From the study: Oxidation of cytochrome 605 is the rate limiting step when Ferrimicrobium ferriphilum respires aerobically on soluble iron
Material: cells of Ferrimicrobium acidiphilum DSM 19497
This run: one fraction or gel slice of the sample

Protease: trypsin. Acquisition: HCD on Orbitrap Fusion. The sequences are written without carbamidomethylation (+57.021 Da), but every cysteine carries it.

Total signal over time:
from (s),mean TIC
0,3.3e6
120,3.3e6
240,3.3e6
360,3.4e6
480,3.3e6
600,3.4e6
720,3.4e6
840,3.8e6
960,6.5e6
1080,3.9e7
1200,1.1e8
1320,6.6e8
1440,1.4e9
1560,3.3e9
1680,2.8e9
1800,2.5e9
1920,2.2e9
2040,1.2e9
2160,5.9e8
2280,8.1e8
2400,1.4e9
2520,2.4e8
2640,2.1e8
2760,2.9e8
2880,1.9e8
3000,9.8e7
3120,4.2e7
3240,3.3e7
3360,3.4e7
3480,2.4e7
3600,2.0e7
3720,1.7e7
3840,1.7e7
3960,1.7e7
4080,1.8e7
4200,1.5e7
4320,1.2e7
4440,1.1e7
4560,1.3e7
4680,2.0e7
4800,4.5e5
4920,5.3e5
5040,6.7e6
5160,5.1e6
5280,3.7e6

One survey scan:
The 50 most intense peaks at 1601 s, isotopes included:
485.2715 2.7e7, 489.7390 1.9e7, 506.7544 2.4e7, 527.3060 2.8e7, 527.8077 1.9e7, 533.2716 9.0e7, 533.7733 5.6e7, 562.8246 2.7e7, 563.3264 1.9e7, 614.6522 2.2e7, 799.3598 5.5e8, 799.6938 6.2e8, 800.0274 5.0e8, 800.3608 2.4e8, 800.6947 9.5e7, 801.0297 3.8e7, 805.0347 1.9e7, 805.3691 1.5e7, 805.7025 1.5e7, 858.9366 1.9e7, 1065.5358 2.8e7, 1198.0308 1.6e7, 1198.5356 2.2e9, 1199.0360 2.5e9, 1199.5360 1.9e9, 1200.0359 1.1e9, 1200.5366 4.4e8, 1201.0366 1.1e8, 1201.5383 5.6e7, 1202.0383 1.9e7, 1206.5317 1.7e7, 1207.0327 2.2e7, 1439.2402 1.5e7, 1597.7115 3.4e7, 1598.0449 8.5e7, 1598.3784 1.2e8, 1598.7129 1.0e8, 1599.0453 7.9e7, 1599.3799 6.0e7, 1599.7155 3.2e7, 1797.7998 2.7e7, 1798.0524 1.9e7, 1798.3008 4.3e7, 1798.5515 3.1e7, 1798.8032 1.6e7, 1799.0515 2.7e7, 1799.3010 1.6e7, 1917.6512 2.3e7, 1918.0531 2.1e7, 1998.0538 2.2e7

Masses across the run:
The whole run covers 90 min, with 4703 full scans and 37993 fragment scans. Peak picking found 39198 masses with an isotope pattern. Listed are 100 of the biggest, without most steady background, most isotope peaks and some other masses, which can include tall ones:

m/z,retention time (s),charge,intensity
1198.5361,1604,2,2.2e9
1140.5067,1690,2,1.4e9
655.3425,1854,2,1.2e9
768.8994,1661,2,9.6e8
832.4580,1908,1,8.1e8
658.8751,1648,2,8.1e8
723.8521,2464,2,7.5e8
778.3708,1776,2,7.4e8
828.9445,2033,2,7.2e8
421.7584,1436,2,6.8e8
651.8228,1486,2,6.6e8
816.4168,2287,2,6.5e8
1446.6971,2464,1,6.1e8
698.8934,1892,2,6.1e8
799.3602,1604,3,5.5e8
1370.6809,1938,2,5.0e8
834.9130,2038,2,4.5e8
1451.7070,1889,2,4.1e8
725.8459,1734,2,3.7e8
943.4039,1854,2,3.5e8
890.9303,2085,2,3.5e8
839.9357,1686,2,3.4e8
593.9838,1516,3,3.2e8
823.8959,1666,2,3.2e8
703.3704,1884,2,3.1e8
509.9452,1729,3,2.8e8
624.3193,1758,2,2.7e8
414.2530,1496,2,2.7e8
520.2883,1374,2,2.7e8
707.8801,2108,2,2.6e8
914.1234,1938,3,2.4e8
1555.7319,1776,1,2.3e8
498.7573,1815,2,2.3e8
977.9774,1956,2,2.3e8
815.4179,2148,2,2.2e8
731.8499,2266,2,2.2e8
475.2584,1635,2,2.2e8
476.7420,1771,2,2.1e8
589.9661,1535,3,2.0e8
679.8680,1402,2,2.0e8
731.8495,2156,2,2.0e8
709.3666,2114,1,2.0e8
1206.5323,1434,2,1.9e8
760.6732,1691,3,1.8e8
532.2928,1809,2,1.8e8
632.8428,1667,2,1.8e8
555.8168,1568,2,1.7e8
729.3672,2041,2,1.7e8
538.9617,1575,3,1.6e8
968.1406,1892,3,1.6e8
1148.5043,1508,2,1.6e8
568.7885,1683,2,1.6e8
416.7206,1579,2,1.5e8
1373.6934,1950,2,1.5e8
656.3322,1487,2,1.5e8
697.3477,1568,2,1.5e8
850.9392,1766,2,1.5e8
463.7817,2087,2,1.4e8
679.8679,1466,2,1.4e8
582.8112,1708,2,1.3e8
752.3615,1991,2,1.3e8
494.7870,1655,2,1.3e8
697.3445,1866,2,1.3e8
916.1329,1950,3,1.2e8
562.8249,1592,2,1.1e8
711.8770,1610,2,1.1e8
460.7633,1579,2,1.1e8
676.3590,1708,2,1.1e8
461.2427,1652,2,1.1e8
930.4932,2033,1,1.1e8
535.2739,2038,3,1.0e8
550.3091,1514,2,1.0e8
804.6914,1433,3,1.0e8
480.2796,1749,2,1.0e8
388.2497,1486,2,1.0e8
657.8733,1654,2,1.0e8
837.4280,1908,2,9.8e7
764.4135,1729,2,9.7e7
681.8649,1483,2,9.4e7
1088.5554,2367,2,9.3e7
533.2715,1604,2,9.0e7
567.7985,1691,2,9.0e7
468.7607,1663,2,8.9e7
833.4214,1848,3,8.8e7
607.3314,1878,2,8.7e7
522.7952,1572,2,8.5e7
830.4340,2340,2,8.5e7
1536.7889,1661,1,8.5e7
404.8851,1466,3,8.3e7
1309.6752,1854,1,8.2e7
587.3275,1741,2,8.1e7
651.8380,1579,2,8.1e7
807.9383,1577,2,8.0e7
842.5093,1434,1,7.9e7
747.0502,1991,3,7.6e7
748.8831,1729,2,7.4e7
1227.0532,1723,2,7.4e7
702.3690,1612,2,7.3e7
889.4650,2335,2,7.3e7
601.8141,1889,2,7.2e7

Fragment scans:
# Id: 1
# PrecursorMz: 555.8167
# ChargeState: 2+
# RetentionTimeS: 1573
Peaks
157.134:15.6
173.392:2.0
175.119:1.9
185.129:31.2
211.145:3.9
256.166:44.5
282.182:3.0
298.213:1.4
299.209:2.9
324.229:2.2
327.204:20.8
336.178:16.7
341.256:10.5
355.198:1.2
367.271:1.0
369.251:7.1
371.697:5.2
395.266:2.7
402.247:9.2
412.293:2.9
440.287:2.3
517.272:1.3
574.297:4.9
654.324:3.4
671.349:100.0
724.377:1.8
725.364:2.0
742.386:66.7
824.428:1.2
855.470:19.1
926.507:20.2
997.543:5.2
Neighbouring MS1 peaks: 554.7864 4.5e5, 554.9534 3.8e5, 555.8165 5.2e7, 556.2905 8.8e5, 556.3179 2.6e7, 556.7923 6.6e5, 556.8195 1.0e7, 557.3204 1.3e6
Possible peptides:
#1 LAAIAPGDINR | 99%
Matched peaks:
157.13: a2
175.12: y1
185.13: b2
256.17: b3
282.18: IAP internal
327.20: AAIA internal
336.18: y6++
341.26: a4
369.25: b4
371.70: y7++
402.25: y3
412.29: a5
440.29: b5
517.27: y4
574.30: y5
654.32: y6-NH3
671.35: y6
724.38: y7-H2O
725.36: y7-NH3
742.39: y7
855.47: y8
926.51: y9
997.54: y10

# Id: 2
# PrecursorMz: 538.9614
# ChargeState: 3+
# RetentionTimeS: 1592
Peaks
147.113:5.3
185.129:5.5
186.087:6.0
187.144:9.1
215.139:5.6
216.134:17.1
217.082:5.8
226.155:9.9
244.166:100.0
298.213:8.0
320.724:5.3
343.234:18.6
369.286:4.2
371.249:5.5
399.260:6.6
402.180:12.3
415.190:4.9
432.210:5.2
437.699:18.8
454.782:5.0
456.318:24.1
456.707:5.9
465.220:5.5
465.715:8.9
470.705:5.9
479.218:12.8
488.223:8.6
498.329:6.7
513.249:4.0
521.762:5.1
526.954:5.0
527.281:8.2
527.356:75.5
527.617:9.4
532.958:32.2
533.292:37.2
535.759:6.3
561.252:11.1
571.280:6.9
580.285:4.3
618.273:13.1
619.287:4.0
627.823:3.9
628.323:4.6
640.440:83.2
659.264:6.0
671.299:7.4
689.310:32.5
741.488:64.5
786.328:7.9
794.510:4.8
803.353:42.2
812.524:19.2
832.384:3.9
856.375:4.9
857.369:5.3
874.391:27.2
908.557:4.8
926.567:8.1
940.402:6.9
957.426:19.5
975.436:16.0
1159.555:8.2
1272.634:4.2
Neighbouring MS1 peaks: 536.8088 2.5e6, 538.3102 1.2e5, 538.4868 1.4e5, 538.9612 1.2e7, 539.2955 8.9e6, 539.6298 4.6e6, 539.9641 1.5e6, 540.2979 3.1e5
Possible peptides:
#1 SKSEEGANATLALVPK | 99%
Matched peaks:
147.11: y1
185.13: LA internal
186.09: AN internal
187.14: TL-CO internal
215.14: TL internal
216.13: b2
217.08: SE internal
226.16: y2-H2O
244.17: y2
298.21: LAL internal
320.72: y6++
343.23: y3
371.25: y7++
399.26: TLAL internal
402.18: b8++
432.21: b4
437.70: b9++
454.78: y9-H2O++
456.32: y4
479.22: b10-H2O++
488.22: b10++
527.36: y5
532.96: parent-H2O+++
533.29: parent-H2O+++ isotope
535.76: b11-H2O++
561.25: b5
571.28: b12-H2O++
580.29: b12++
618.27: b6
627.82: b13-H2O++
628.32: b13-H2O++ isotope
640.44: y6
671.30: b7-H2O
689.31: b7
741.49: y7
786.33: b8-NH3
794.51: y8-H2O
803.35: b8
812.52: y8
856.38: b9-H2O
857.37: b9-NH3
874.39: b9
908.56: y9-H2O
926.57: y9
957.43: b10-H2O
975.44: b10
1159.56: b12
1272.63: b13

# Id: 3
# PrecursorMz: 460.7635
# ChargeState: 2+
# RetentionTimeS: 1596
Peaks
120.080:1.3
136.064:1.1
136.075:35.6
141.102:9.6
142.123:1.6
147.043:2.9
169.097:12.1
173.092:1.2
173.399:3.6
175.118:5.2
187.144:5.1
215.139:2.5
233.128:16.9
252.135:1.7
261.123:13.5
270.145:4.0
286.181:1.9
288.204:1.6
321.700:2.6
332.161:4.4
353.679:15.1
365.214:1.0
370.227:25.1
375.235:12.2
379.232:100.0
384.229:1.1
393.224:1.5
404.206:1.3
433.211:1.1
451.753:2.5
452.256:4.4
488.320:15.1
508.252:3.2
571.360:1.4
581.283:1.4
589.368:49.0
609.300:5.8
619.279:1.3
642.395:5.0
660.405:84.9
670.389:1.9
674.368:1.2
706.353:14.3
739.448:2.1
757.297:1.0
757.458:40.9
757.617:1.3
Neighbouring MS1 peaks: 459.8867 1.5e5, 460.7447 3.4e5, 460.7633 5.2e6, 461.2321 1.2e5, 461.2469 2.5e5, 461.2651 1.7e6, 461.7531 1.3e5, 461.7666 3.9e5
Possible peptides:
#1 YPATISIR | 99%
Matched peaks:
136.08: immonium Y
141.10: PA-CO internal
169.10: PA internal
173.09: AT internal
175.12: y1
233.13: a2
252.14: PAT-H2O internal
261.12: b2
270.15: PAT internal
286.18: y5-H2O++
288.20: y2
321.70: y6-H2O++
332.16: b3
370.23: y7-H2O++
375.24: y3
379.23: y7++
433.21: b4
452.26: parent-NH3++
488.32: y4
571.36: y5-H2O
589.37: y5
642.40: y6-H2O
660.41: y6
739.45: y7-H2O
757.46: y7
Probable second peptide in the scan: LTPTDFAR (2+), giving b2 215.14, y3 393.22, y4 508.25, y5 609.30, y6 706.35

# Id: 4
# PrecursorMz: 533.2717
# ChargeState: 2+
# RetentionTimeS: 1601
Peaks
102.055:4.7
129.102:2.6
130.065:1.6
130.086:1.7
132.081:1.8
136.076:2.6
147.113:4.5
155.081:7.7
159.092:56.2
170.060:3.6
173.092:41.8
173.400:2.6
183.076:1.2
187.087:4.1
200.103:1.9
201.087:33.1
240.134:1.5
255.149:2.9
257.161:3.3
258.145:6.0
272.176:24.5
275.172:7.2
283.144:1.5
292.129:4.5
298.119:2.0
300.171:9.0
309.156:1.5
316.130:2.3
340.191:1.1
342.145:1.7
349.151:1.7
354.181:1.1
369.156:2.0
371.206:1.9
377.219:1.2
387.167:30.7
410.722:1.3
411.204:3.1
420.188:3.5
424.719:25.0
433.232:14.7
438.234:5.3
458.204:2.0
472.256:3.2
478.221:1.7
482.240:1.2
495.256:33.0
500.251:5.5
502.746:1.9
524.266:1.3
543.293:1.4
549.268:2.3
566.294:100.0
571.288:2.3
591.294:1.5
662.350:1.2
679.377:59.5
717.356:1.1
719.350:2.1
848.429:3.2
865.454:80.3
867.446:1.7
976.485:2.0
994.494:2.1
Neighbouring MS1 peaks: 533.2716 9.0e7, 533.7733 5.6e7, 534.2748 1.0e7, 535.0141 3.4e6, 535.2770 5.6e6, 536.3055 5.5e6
Possible peptides:
#1 AQ(deam)WIAGYQK | 99%
Matched peaks:
129.10: y1-H2O
130.09: y1-NH3
136.08: immonium Y
147.11: y1
159.09: immonium W
173.09: a2
183.08: b2-H2O
201.09: b2
257.16: y2-H2O
258.15: y2-NH3
272.18: WI-CO internal
275.17: y2
292.13: YQ internal
300.17: WI internal
316.13: Q(deam)W internal
340.19: y6++
349.15: GYQ internal
369.16: b3-H2O
371.21: WIA internal
387.17: b3
420.19: AGYQ internal
424.72: y7-NH3++
433.23: y7++
438.23: y3
472.26: a4
482.24: b4-H2O
495.26: y4
500.25: b4
524.27: parent-H2O++
543.29: a5
549.27: y5-NH3
566.29: y5
571.29: b5
662.35: y6-NH3
679.38: y6
848.43: y7-NH3
865.45: y7
994.49: y8

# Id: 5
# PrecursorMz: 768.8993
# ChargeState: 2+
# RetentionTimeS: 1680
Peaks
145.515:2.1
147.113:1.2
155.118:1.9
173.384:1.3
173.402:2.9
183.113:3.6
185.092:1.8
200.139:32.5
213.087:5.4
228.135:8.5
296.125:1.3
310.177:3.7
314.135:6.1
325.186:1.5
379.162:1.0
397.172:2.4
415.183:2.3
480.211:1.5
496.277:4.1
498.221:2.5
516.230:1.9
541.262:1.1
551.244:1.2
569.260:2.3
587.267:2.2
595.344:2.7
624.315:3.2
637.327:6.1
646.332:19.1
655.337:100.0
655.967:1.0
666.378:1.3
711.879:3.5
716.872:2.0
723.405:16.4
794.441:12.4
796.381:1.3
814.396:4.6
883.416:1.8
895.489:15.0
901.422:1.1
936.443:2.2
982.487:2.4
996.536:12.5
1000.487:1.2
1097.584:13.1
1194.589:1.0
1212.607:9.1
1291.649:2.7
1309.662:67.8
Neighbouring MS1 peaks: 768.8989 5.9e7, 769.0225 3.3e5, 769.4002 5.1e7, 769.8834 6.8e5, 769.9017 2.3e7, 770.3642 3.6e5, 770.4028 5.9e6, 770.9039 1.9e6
Possible peptides:
#1 NLPDTTTAGAVSVYK | 99%
Matched peaks:
147.11: y1
185.09: PD-CO internal
200.14: a2
213.09: PD internal
228.14: b2
296.13: PDT-H2O internal
310.18: y2
314.14: PDT internal
325.19: b3
415.18: PDTT internal
496.28: y4
516.23: PDTTT internal
541.26: b5
587.27: PDTTTA internal
595.34: y5
646.33: y13-H2O++
655.34: y13++
666.38: y6
711.88: y14++
723.41: y7
794.44: y8
796.38: b8-H2O
814.40: b8
895.49: y9
996.54: y10
1097.58: y11
1212.61: y12
1291.65: y13-H2O
1309.66: y13

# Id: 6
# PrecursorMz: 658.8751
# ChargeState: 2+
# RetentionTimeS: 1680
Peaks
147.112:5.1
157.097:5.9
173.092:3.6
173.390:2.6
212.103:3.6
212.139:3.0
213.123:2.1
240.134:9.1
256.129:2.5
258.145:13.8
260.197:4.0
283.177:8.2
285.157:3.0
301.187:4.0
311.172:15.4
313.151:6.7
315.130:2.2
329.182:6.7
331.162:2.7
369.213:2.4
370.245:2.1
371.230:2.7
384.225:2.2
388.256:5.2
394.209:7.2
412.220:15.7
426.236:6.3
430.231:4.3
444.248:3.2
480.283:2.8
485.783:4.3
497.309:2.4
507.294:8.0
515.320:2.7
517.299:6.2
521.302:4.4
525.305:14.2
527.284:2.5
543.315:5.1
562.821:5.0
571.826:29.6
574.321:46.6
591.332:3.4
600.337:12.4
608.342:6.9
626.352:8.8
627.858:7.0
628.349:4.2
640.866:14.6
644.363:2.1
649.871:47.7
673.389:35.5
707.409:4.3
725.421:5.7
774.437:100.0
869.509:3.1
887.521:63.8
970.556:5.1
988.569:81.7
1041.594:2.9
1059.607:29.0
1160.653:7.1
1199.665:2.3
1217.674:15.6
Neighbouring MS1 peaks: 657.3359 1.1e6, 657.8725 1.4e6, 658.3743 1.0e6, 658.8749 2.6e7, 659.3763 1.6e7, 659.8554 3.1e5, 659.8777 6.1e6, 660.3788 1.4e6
Possible peptides:
#1 VGTATLTVGEQLK | 99%
Matched peaks:
147.11: y1
157.10: b2
173.09: TA internal
240.13: b3-H2O
258.15: b3
260.20: y2
301.19: a4
311.17: b4-H2O
315.13: GEQ internal
329.18: b4
331.16: GTAT internal
370.25: y3-H2O
371.23: y3-NH3
388.26: y3
412.22: b5-H2O
430.23: b5
485.78: y9-H2O++
515.32: a6
517.30: y4
521.30: y10-H2O++
525.31: b6-H2O
543.32: b6
571.83: y11-H2O++
574.32: y5
600.34: y12-H2O++
626.35: b7-H2O
644.36: b7
649.87: parent-H2O++
673.39: y6
725.42: b8-H2O
774.44: y7
869.51: y8-H2O
887.52: y8
970.56: y9-H2O
988.57: y9
1041.59: y10-H2O
1059.61: y10
1160.65: y11
1199.67: y12-H2O
1217.67: y12

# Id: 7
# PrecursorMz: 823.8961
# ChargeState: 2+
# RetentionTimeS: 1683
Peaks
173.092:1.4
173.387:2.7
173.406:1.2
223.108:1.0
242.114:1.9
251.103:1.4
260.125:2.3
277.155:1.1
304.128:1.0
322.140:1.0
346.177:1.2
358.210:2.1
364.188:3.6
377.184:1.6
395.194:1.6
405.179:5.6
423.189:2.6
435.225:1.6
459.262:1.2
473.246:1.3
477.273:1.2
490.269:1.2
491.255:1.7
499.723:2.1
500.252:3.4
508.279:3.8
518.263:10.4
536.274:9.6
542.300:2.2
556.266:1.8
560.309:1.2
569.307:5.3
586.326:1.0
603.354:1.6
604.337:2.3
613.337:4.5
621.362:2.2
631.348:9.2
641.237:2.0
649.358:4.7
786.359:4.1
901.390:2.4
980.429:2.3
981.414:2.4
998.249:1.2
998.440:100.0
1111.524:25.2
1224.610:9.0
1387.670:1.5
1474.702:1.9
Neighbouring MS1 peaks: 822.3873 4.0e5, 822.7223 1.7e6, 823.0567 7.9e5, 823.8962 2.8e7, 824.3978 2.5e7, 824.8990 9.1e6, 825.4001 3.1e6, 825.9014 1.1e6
Possible peptides:
#1 TASYLLPDGCPNPNK | 99%
Matched peaks:
173.09: b2
223.11: SY-CO internal
242.11: b3-H2O
251.10: SY internal
260.13: b3
277.16: YL internal
304.13: ASY-H2O internal
322.14: ASY internal
346.18: SYL-H2O internal
358.21: y3
364.19: SYL internal
395.19: a4
405.18: b4-H2O
423.19: b4
435.23: ASYL internal
477.27: SYLL internal
499.72: y9++
508.28: a5
518.26: b5-H2O
536.27: b5
556.27: y10++
569.31: y5
621.36: a6
631.35: b6-H2O
641.24: PDGCPN internal
649.36: b6
786.36: y7
901.39: y8
980.43: y9-H2O
981.41: y9-NH3
998.44: y9
1111.52: y10
1224.61: y11
1387.67: y12
1474.70: y13

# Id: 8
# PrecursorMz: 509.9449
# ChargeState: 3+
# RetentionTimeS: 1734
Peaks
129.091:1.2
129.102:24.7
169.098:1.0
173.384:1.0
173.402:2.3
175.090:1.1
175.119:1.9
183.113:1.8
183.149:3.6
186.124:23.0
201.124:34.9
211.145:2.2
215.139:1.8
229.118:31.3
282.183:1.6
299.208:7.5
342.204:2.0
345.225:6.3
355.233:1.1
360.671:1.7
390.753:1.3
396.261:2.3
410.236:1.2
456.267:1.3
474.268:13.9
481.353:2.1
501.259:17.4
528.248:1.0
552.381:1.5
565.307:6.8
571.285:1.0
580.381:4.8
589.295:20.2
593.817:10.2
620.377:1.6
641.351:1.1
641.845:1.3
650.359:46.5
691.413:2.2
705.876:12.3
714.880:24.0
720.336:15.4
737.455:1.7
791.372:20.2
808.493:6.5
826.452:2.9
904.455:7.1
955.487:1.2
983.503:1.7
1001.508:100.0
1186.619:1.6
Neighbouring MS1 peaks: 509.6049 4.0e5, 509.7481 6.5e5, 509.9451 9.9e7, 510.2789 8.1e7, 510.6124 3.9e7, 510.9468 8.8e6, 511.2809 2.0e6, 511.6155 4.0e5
Possible peptides:
#1 VELGKPIAMDEGLR | 99%
Matched peaks:
175.12: y1
183.15: PI-CO internal
186.12: GK internal
201.12: a2
211.15: PI internal
229.12: b2
282.18: PIA internal
299.21: LGK internal
342.20: b3
345.23: y3
360.67: y6++
396.26: LGKP internal
474.27: y4
501.26: y9++
528.25: PIAMD internal
565.31: y10++
571.29: y5-H2O
589.30: y5
593.82: y11++
641.35: y12-H2O++
641.85: y12-NH3++
650.36: y12++
705.88: y13-H2O++
714.88: y13++
720.34: y6
737.46: b7
791.37: y7
808.49: b8
904.46: y8
983.50: y9-H2O
1001.51: y9
1186.62: y11

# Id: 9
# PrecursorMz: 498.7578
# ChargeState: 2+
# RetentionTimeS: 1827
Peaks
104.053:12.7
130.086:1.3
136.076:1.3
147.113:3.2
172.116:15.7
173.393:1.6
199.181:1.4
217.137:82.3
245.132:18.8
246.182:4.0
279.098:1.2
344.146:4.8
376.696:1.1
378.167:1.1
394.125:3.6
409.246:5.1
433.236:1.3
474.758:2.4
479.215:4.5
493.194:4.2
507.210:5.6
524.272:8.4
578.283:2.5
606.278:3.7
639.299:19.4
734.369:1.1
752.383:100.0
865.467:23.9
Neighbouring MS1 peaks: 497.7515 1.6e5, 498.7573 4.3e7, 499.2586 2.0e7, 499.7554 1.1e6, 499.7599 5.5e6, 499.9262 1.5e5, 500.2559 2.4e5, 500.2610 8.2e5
Possible peptides:
#1 MIIDDYVK | 99%
Matched peaks:
104.05: immonium M
130.09: y1-NH3
136.08: immonium Y
147.11: y1
217.14: a2
245.13: b2
246.18: y2
279.10: DY internal
344.15: IDD internal
376.70: y6++
378.17: DYV internal
394.13: DDY internal
409.25: y3
433.24: y7++
493.19: DDYV internal
507.21: IDDY internal
524.27: y4
639.30: y5
734.37: y6-H2O
752.38: y6
865.47: y7

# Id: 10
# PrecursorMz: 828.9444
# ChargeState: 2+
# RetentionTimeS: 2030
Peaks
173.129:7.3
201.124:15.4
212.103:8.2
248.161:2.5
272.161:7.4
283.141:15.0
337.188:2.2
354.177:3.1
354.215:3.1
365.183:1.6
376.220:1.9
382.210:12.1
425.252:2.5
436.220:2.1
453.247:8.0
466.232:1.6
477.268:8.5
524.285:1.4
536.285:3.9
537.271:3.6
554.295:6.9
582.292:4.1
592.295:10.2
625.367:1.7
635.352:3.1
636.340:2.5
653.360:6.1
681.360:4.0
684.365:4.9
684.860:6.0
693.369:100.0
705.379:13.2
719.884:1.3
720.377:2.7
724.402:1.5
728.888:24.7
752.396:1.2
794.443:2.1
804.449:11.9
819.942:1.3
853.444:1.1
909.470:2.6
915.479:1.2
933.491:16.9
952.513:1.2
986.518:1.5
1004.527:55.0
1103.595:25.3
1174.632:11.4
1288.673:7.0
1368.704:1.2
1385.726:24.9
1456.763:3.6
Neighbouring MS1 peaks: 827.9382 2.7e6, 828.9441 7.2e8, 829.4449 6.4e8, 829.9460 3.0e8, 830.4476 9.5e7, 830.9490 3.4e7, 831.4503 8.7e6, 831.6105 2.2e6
Possible peptides:
#1 SLAPNAVAEVIDTQTK | 99%
Matched peaks:
173.13: a2
201.12: b2
212.10: PN internal
248.16: y2
272.16: b3
283.14: APN internal
354.18: APNA internal
376.22: y3
382.21: PNAV internal
453.25: PNAVA internal
466.23: b5-NH3
477.27: y4
536.29: b6-H2O
537.27: b6-NH3
554.30: b6
582.29: PNAVAE internal
592.30: y5
625.37: a7
635.35: b7-H2O
636.34: b7-NH3
653.36: b7
684.37: y13-H2O++
684.86: y13-NH3++
693.37: y13++
705.38: y6
719.88: y14-H2O++
720.38: y14-NH3++
724.40: b8
728.89: y14++
804.45: y7
819.94: parent-H2O++
853.44: b9
915.48: y8-H2O
933.49: y8
952.51: b10
986.52: y9-H2O
1004.53: y9
1103.60: y10
1174.63: y11
1288.67: y12
1368.70: y13-NH3
1385.73: y13
1456.76: y14

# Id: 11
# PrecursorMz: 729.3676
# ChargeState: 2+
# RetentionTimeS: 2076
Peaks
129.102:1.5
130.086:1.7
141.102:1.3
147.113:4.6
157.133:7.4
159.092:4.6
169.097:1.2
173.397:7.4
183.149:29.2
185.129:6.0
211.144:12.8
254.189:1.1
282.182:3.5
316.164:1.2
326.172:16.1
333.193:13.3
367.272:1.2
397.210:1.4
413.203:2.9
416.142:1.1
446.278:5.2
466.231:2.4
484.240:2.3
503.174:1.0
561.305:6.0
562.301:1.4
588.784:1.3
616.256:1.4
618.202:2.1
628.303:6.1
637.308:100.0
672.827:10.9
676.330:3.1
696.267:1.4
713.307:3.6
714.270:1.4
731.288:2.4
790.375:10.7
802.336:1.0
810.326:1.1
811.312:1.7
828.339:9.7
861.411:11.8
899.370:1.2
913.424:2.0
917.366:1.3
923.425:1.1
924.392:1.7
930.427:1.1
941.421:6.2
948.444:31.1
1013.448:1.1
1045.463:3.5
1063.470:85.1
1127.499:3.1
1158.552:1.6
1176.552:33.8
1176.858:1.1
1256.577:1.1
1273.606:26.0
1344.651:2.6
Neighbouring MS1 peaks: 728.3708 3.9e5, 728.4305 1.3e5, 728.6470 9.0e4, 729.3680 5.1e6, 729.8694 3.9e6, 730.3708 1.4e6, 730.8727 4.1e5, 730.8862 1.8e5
Possible peptides:
#1 IAPLDSANDDIWK | 99%
Matched peaks:
129.10: y1-H2O
130.09: y1-NH3
141.10: AP-CO internal
147.11: y1
157.13: a2
159.09: immonium W
169.10: AP internal
183.15: PL-CO internal
185.13: b2
211.14: PL internal
254.19: a3
282.18: b3
316.16: y2-NH3
326.17: PLD internal
333.19: y2
397.21: APLD internal
413.20: PLDS internal
416.14: ANDD internal
446.28: y3
484.24: PLDSA internal
561.31: y4
588.78: y10++
628.30: y11-H2O++
637.31: y11++
672.83: y12++
676.33: y5
790.38: y6
861.41: y7
930.43: y8-H2O
948.44: y8
1045.46: y9-H2O
1063.47: y9
1158.55: y10-H2O
1176.55: y10
1256.58: y11-NH3
1273.61: y11
1344.65: y12

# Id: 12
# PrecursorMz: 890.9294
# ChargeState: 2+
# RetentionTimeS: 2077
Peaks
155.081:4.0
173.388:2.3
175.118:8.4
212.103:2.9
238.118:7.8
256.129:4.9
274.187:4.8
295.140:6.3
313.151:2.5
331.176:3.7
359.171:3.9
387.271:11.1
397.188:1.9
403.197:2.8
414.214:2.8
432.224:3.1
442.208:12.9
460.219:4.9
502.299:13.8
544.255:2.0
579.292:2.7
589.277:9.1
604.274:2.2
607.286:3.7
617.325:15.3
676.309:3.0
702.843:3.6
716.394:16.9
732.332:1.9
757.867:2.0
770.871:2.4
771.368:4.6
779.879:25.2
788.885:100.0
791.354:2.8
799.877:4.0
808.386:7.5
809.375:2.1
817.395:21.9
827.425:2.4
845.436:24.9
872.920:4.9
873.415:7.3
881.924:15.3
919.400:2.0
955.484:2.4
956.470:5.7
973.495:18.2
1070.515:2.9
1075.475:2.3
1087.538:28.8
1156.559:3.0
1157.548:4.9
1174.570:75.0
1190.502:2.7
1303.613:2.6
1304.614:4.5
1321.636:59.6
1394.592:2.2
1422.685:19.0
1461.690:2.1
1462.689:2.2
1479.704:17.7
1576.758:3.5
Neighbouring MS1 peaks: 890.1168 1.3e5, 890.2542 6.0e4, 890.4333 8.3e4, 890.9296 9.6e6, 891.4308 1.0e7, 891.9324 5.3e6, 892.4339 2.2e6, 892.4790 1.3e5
Possible peptides:
#1 FGPGTFSNQEVDDIVR | 99%
Matched peaks:
155.08: GP internal
175.12: y1
212.10: GPG internal
238.12: PGT-H2O internal
256.13: PGT internal
274.19: y2
313.15: GPGT internal
331.18: a4
359.17: b4
387.27: y3
403.20: PGTF internal
432.22: a5
442.21: b5-H2O
460.22: b5
502.30: y4
579.29: a6
589.28: b6-H2O
604.27: PGTFSN internal
607.29: b6
617.33: y5
676.31: b7-H2O
702.84: y12-H2O++
716.39: y6
779.88: y14-H2O++
788.89: y14++
808.39: y15-H2O++
817.40: y15++
827.43: y7-H2O
845.44: y7
881.92: parent-H2O++
919.40: b9-NH3
955.48: y8-H2O
956.47: y8-NH3
973.50: y8
1070.52: y9-NH3
1087.54: y9
1156.56: y10-H2O
1157.55: y10-NH3
1174.57: y10
1304.61: y11-NH3
1321.64: y11
1394.59: b13
1422.69: y12
1461.69: y13-H2O
1462.69: y13-NH3
1479.70: y13
1576.76: y14

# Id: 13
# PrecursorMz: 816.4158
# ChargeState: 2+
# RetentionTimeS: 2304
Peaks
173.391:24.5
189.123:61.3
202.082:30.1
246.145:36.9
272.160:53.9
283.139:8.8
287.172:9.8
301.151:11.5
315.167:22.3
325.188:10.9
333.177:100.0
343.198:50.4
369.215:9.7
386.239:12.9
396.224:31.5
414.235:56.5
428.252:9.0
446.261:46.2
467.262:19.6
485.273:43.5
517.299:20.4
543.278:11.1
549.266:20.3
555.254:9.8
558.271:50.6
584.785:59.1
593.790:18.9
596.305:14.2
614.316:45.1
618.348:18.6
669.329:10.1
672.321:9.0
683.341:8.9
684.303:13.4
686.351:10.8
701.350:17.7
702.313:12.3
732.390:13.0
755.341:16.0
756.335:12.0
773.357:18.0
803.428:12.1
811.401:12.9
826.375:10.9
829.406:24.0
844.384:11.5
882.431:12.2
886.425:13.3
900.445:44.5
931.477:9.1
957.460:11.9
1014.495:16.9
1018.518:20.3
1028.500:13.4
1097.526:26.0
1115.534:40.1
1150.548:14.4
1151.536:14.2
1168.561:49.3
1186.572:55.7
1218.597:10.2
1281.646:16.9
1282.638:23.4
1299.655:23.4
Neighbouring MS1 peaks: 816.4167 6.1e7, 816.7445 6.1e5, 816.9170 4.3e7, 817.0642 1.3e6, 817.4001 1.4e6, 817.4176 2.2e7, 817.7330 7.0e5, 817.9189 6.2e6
Possible peptides:
#1 SALAAAESQANTALSGGL | 99%
Matched peaks:
189.12: y2
202.08: SGG internal
246.15: y3
272.16: b3
315.17: y4-H2O
325.19: b4-H2O
333.18: y4
343.20: b4
386.24: a5
396.22: b5-H2O
414.24: b5
428.25: y5-H2O
446.26: y5
467.26: b6-H2O
485.27: b6
517.30: y6
596.31: b7-H2O
614.32: b7
618.35: y7
683.34: b8-H2O
701.35: b8
732.39: y8
803.43: y9
811.40: b9-H2O
829.41: b9
882.43: b10-H2O
900.45: b10
931.48: y10
1014.50: b11
1018.52: y11
1097.53: b12-H2O
1115.53: b12
1168.56: b13-H2O
1186.57: b13
1218.60: y13
1281.65: b14-H2O
1282.64: b14-NH3
1299.66: b14

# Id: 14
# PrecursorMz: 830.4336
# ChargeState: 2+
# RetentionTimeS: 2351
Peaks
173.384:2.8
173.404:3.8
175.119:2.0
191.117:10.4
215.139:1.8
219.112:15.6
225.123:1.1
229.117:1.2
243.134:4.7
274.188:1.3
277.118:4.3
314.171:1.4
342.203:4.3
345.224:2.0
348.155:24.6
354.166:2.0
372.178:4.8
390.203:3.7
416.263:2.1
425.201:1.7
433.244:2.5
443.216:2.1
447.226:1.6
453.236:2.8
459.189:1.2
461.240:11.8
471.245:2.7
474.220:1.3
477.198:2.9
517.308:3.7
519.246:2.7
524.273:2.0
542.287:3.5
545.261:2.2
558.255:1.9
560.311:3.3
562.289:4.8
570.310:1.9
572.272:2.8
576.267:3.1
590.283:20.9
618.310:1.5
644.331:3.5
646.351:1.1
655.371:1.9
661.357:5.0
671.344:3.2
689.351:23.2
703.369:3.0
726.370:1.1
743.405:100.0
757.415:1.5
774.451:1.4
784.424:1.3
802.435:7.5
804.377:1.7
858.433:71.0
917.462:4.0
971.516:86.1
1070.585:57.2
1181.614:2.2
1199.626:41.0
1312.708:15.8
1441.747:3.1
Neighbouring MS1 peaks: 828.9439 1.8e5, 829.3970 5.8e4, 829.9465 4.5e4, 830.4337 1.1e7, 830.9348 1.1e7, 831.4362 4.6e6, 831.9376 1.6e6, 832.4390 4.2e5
Possible peptides:
#1 AFELEVLDPETAAVR | 99%
Matched peaks:
175.12: y1
191.12: a2
215.14: EL-CO internal
219.11: b2
225.12: EL-H2O internal
229.12: EV internal
243.13: EL internal
274.19: y2
277.12: FE internal
342.20: LEV internal
345.22: y3
348.16: b3
354.17: ELE-H2O internal
372.18: ELE internal
390.20: FEL internal
416.26: y4
433.24: a4
461.24: b4
471.25: ELEV internal
517.31: y5
519.25: FELE internal
562.29: a5
572.27: b5-H2O
590.28: b5
646.35: y6
661.36: a6
671.34: b6-H2O
689.35: b6
743.41: y7
784.42: b7-H2O
802.44: b7
858.43: y8
917.46: b8
971.52: y9
1070.59: y10
1181.61: y11-H2O
1199.63: y11
1312.71: y12
1441.75: y13

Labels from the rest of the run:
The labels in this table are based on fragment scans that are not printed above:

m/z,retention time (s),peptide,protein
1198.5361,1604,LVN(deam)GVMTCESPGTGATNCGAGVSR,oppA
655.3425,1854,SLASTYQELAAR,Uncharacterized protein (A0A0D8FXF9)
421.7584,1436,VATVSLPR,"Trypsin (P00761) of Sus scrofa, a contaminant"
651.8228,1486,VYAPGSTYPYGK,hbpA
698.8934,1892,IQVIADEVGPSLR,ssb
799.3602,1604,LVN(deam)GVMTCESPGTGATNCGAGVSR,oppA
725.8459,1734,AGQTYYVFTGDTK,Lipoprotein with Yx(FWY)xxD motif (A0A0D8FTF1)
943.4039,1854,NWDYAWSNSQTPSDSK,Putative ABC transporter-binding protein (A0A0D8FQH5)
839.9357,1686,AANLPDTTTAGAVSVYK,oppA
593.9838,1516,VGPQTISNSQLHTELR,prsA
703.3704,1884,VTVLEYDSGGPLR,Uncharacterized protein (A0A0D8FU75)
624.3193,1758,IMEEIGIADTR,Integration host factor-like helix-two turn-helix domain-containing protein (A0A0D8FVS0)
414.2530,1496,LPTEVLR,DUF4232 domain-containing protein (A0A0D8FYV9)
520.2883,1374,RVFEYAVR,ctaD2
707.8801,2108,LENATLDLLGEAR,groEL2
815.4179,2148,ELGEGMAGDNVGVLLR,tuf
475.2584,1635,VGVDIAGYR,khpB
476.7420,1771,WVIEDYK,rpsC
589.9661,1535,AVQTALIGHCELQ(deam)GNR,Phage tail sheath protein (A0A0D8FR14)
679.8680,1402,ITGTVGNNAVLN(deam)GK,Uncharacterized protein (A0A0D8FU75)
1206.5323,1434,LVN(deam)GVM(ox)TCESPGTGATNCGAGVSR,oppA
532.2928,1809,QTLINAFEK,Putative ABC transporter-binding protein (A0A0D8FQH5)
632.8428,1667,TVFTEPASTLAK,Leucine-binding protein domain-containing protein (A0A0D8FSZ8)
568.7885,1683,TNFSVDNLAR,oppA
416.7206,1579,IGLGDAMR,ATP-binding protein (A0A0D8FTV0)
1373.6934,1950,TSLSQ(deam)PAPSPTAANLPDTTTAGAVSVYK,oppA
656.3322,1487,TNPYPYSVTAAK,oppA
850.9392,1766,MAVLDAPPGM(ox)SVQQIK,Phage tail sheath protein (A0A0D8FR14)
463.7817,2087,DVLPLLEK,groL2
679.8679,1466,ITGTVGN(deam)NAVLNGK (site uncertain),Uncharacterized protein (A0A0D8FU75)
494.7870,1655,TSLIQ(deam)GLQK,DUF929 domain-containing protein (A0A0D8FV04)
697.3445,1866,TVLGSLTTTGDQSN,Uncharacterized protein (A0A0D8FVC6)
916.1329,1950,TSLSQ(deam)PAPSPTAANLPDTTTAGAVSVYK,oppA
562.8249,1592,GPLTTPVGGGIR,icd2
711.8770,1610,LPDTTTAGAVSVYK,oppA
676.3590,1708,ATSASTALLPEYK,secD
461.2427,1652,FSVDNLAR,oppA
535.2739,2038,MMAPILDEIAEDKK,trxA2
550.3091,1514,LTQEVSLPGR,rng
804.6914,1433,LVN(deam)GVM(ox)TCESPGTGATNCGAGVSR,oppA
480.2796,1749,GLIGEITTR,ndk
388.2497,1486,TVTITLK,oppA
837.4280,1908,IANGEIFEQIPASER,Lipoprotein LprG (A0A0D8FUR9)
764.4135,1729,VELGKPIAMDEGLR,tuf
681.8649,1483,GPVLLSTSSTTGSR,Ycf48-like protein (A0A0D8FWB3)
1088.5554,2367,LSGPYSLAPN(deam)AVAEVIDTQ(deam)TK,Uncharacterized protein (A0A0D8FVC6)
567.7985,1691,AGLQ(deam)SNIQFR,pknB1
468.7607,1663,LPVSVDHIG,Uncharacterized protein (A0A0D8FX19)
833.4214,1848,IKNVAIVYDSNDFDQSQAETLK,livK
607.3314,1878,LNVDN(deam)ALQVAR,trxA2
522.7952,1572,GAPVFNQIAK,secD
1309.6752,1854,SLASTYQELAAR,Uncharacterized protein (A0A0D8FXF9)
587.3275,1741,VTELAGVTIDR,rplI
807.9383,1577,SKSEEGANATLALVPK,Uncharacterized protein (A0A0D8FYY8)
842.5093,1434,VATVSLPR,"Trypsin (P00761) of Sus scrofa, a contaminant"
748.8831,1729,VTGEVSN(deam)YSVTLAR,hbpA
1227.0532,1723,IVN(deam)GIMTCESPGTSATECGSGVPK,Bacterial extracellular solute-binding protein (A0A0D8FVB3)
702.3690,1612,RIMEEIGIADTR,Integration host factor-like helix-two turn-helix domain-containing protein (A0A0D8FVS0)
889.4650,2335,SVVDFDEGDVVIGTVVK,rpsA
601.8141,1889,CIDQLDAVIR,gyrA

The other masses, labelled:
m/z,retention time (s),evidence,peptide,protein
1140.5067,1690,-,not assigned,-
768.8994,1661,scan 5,NLPDTTTAGAVSVYK,oppA
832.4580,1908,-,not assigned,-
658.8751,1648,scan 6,VGTATLTVGEQLK,D-alanyl-D-alanine carboxypeptidase (A0A0D8FWD0)
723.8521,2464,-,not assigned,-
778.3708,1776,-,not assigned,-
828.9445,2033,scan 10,SLAPNAVAEVIDTQTK,Uncharacterized protein (A0A0D8FVC6)
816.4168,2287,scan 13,SALAAAESQANTALSGGL,Putative ABC transporter-binding protein (A0A0D8FQH5)
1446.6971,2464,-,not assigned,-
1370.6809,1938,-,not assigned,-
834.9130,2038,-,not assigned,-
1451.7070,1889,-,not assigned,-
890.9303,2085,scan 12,FGPGTFSNQEVDDIVR,qcrC
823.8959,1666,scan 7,TASYLLPDGCPNPNK,cypB
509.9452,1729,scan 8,VELGKPIAMDEGLR,tuf
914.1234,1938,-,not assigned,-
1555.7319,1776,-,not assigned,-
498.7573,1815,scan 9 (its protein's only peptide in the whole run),MIIDDYVK,Succinate dehydrogenase hydrophobic membrane anchor subunit (A0A0D8FRM8) (rests on one peptide)
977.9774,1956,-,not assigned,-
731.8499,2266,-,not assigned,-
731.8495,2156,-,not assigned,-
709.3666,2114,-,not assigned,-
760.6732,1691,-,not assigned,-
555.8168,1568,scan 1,LAAIAPGDINR,bioK1
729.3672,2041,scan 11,IAPLDSANDDIWK,T4-like virus tail tube protein gp19 (A0A0D8FVS7)
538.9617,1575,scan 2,SKSEEGANATLALVPK,Uncharacterized protein (A0A0D8FYY8)
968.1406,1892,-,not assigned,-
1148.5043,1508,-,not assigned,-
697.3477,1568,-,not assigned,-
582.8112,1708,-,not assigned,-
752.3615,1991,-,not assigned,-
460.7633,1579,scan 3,YPATISIR,Lipoprotein (A0A0D8FY41)
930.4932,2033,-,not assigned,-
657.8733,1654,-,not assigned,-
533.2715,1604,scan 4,AQ(deam)WIAGYQK,hbpA
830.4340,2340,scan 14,AFELEVLDPETAAVR,hpf
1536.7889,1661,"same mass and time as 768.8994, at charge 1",NLPDTTTAGAVSVYK,oppA
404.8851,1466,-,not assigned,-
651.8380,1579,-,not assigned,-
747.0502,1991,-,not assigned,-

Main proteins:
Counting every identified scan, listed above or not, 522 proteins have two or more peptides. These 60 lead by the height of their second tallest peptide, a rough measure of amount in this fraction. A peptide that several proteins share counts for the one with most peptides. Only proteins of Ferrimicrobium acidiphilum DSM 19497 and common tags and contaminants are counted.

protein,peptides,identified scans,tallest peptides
"Periplasmic oligopeptide-binding protein (oppA, A0A0D8FXN5)",71,850,2.2e9 9.6e8 3.4e8
"Putative ABC transporter-binding protein (FEAC_27220, A0A0D8FQH5)",18,525,6.5e8 3.5e8 1.8e8
"Elongation factor Tu (tuf, A0A0D8FWX0)",15,189,2.8e8 2.2e8 6.9e7
"Uncharacterized protein (FEAC_24950, A0A0D8FU75)",7,178,3.1e8 2.0e8 4.5e7
"Phage tail sheath protein (FEAC_28460, A0A0D8FR14)",29,745,2.0e8 1.5e8 7.0e7
"Uncharacterized protein (FEAC_09450, A0A0D8FVC6)",10,157,7.2e8 1.3e8 9.3e7
"Heme-binding protein A (hbpA, A0A0D8FTQ9)",25,185,6.6e8 9.0e7 7.4e7
"Thioredoxin (trxA2, A0A0D8FT52)",5,138,1.0e8 8.7e7 5.4e7
"Protein translocase subunit SecD (secD, A0A0D8FXC6)",3,31,1.1e8 8.5e7 1.3e7
"Integration host factor-like helix-two turn-helix domain-containing protein (FEAC_19520, A0A0D8FVS0)",8,82,2.7e8 7.3e7 1.9e7
"T4-like virus tail tube protein gp19 (FEAC_09130, A0A0D8FVS7)",6,104,1.7e8 6.8e7 2.0e7
"Lipoprotein with Yx(FWY)xxD motif (FEAC_16380, A0A0D8FTF1)",4,26,3.7e8 5.8e7 2.5e6
"L-lysine--8-amino-7-oxononanoate transaminase (bioK1, A0A0D8FYE0)",11,41,1.7e8 4.5e7 1.3e7
"Menaquinol-cytochrome c reductase cytochrome c subunit (qcrC, A0A0D8FWD7)",6,76,3.5e8 4.4e7 1.7e7
"Glutathione-independent formaldehyde dehydrogenase (fdhA, A0A0D8FW21)",12,51,4.4e7 4.0e7 1.7e7
"Chaperonin GroEL (groEL2, A0A0D8FX83)",19,109,2.6e8 3.9e7 2.2e7
"Penicillin-binding protein A (pbpA, A0A0D8FUB7)",7,40,6.1e7 3.5e7 1.2e7
"30S ribosomal protein S1 (rpsA, A0A0D8FSJ1)",14,116,7.3e7 3.4e7 3.3e7
"Leucine-specific-binding protein (livK, A0A0D8FQH3)",31,201,8.8e7 3.3e7 3.3e7
"Nucleoside diphosphate kinase (ndk, A0A0D8FYY3)",8,50,1.0e8 3.3e7 2.4e7
"DNA-directed RNA polymerase subunit alpha (rpoA, A0A0D8FWV2)",8,42,5.1e7 3.3e7 1.2e7
"Succinate--CoA ligase [ADP-forming] subunit beta (sucC, A0A0D8FTE7)",11,65,4.1e7 3.1e7 1.7e7
"Uncharacterized protein (FEAC_00890, A0A0D8FYY8)",6,39,1.6e8 3.1e7 1.4e7
"Single-stranded DNA-binding protein (ssb, A0A0D8FW67)",5,144,6.1e8 2.8e7 1.7e6
"Alanine dehydrogenase 1 (ald, A0A0D8FYF4)",7,58,3.2e7 2.8e7 1.4e6
"Pyruvate dehydrogenase E1 component (aceE, A0A0D8FY29)",8,40,3.0e7 2.8e7 2.5e7
"Large ribosomal subunit protein uL5 (rplE, A0A0D8FXN9)",5,29,6.1e7 2.8e7 1.6e6
"D-3-phosphoglycerate dehydrogenase (serA, A0A0D8FW32)",7,37,3.3e7 2.6e7 2.6e7
"Foldase protein PrsA (prsA, A0A0D8FUV8)",12,62,3.2e8 2.5e7 6.2e6
"RNA-binding protein KhpB (khpB, A0A0D8FT43)",3,32,2.2e8 2.5e7 1.4e7
"Small ribosomal subunit protein uS3 (rpsC, A0A0D8FWT4)",6,49,2.1e8 2.3e7 3.6e6
"Ribonuclease G (rng, A0A0D8FY37)",8,40,1.0e8 2.3e7 1.7e7
"Bacterial extracellular solute-binding protein (FEAC_09250, A0A0D8FVB3)",17,104,7.4e7 2.2e7 1.9e7
"Peptidyl-prolyl cis-trans isomerase (cypB, A0A0D8FTG1)",6,53,3.2e8 2.2e7 2.0e7
"Cell shape-determining protein MreC (mreC, A0A0D8FXX3)",6,34,2.7e7 2.2e7 1.5e7
"Uncharacterized protein (FEAC_18960, A0A0D8FVY4)",8,34,2.2e7 2.1e7 1.3e6
"Threonine--tRNA ligase (thrZ, A0A0D8FXE8)",13,58,2.9e7 2.0e7 9.9e6
"DNA-directed RNA polymerase subunit beta' (rpoC, A0A0D8FX28)",11,50,3.0e7 2.0e7 5.5e6
"Citrate synthase (aarA, A0A0D8FWD8)",10,47,4.2e7 2.0e7 7.1e6
"Carbon monoxide dehydrogenase large chain (cutL2, A0A0D8FV27)",8,42,2.1e7 2.0e7 8.5e6
"Catalase-peroxidase (katG, A0A0D8FQQ1)",15,38,3.0e7 2.0e7 8.9e6
"RNA polymerase-binding transcription factor CarD (carD, A0A0D8FXJ4)",5,25,4.6e7 2.0e7 4.1e6
"Protein translocase subunit SecY (secY, A0A0D8FYR4)",5,75,3.8e7 1.9e7 1.3e7
"Putative transcriptional regulator YvhJ (yvhJ, A0A0D8FXJ1)",6,51,5.2e7 1.8e7 4.8e6
"Succinate-semialdehyde dehydrogenase [NADP(+)] GabD (gabD2, A0A0D8FTL2)",8,47,6.7e7 1.8e7 4.7e6
"Keratin, type I cytoskeletal 10 (KRT10, P13645, Homo sapiens), a common contaminant",4,16,2.1e7 1.8e7 2.4e6
"Uncharacterized protein (FEAC_05030, A0A0D8FX19)",2,11,8.9e7 1.8e7
"Putative propionyl-CoA carboxylase beta chain 5 (accD52, A0A0D8FUH9)",3,9,1.9e7 1.8e7 2.9e6
"Bacterial extracellular solute-binding protein (FEAC_02050, A0A0D8FX36)",19,68,2.7e7 1.7e7 1.6e7
"Carbon monoxide dehydrogenase large chain (cutL1, A0A0D8FW69)",7,40,2.5e7 1.7e7 1.3e7
"Phosphoserine aminotransferase (serC, A0A0D8FYL1)",3,8,1.7e7 1.7e7 0
"Malyl-CoA lyase (mcl1, A0A0D8FWP4)",6,42,2.9e7 1.6e7 1.2e7
"Pyridoxal 5'-phosphate synthase subunit PdxS (pdxS, A0A0D8FYU8)",7,37,2.1e7 1.5e7 1.1e7
"Chaperonin GroEL (groL2, A0A0D8FWT3)",19,98,1.4e8 1.4e7 1.0e7
"Isocitrate dehydrogenase [NADP] (icd2, A0A0D8FUQ2)",8,51,1.1e8 1.4e7 6.7e6
"Acetate--CoA ligase (acsA2, A0A0D8FRT3)",6,32,4.0e7 1.4e7 6.3e6
"Molybdopterin synthase catalytic subunit 1 (moaE1, A0A0D8FUN6)",5,25,2.1e7 1.4e7 1.4e7
"aconitate hydratase (acoA3, A0A0D8FRU2)",3,18,1.8e7 1.4e7 1.1e7
"Keratin, type I cytoskeletal 9 (KRT9, P35527, Homo sapiens), a common contaminant",8,51,2.0e7 1.3e7 5.8e6
"Lipoprotein LprG (FEAC_11590, A0A0D8FUR9)",6,35,9.8e7 1.3e7 4.4e6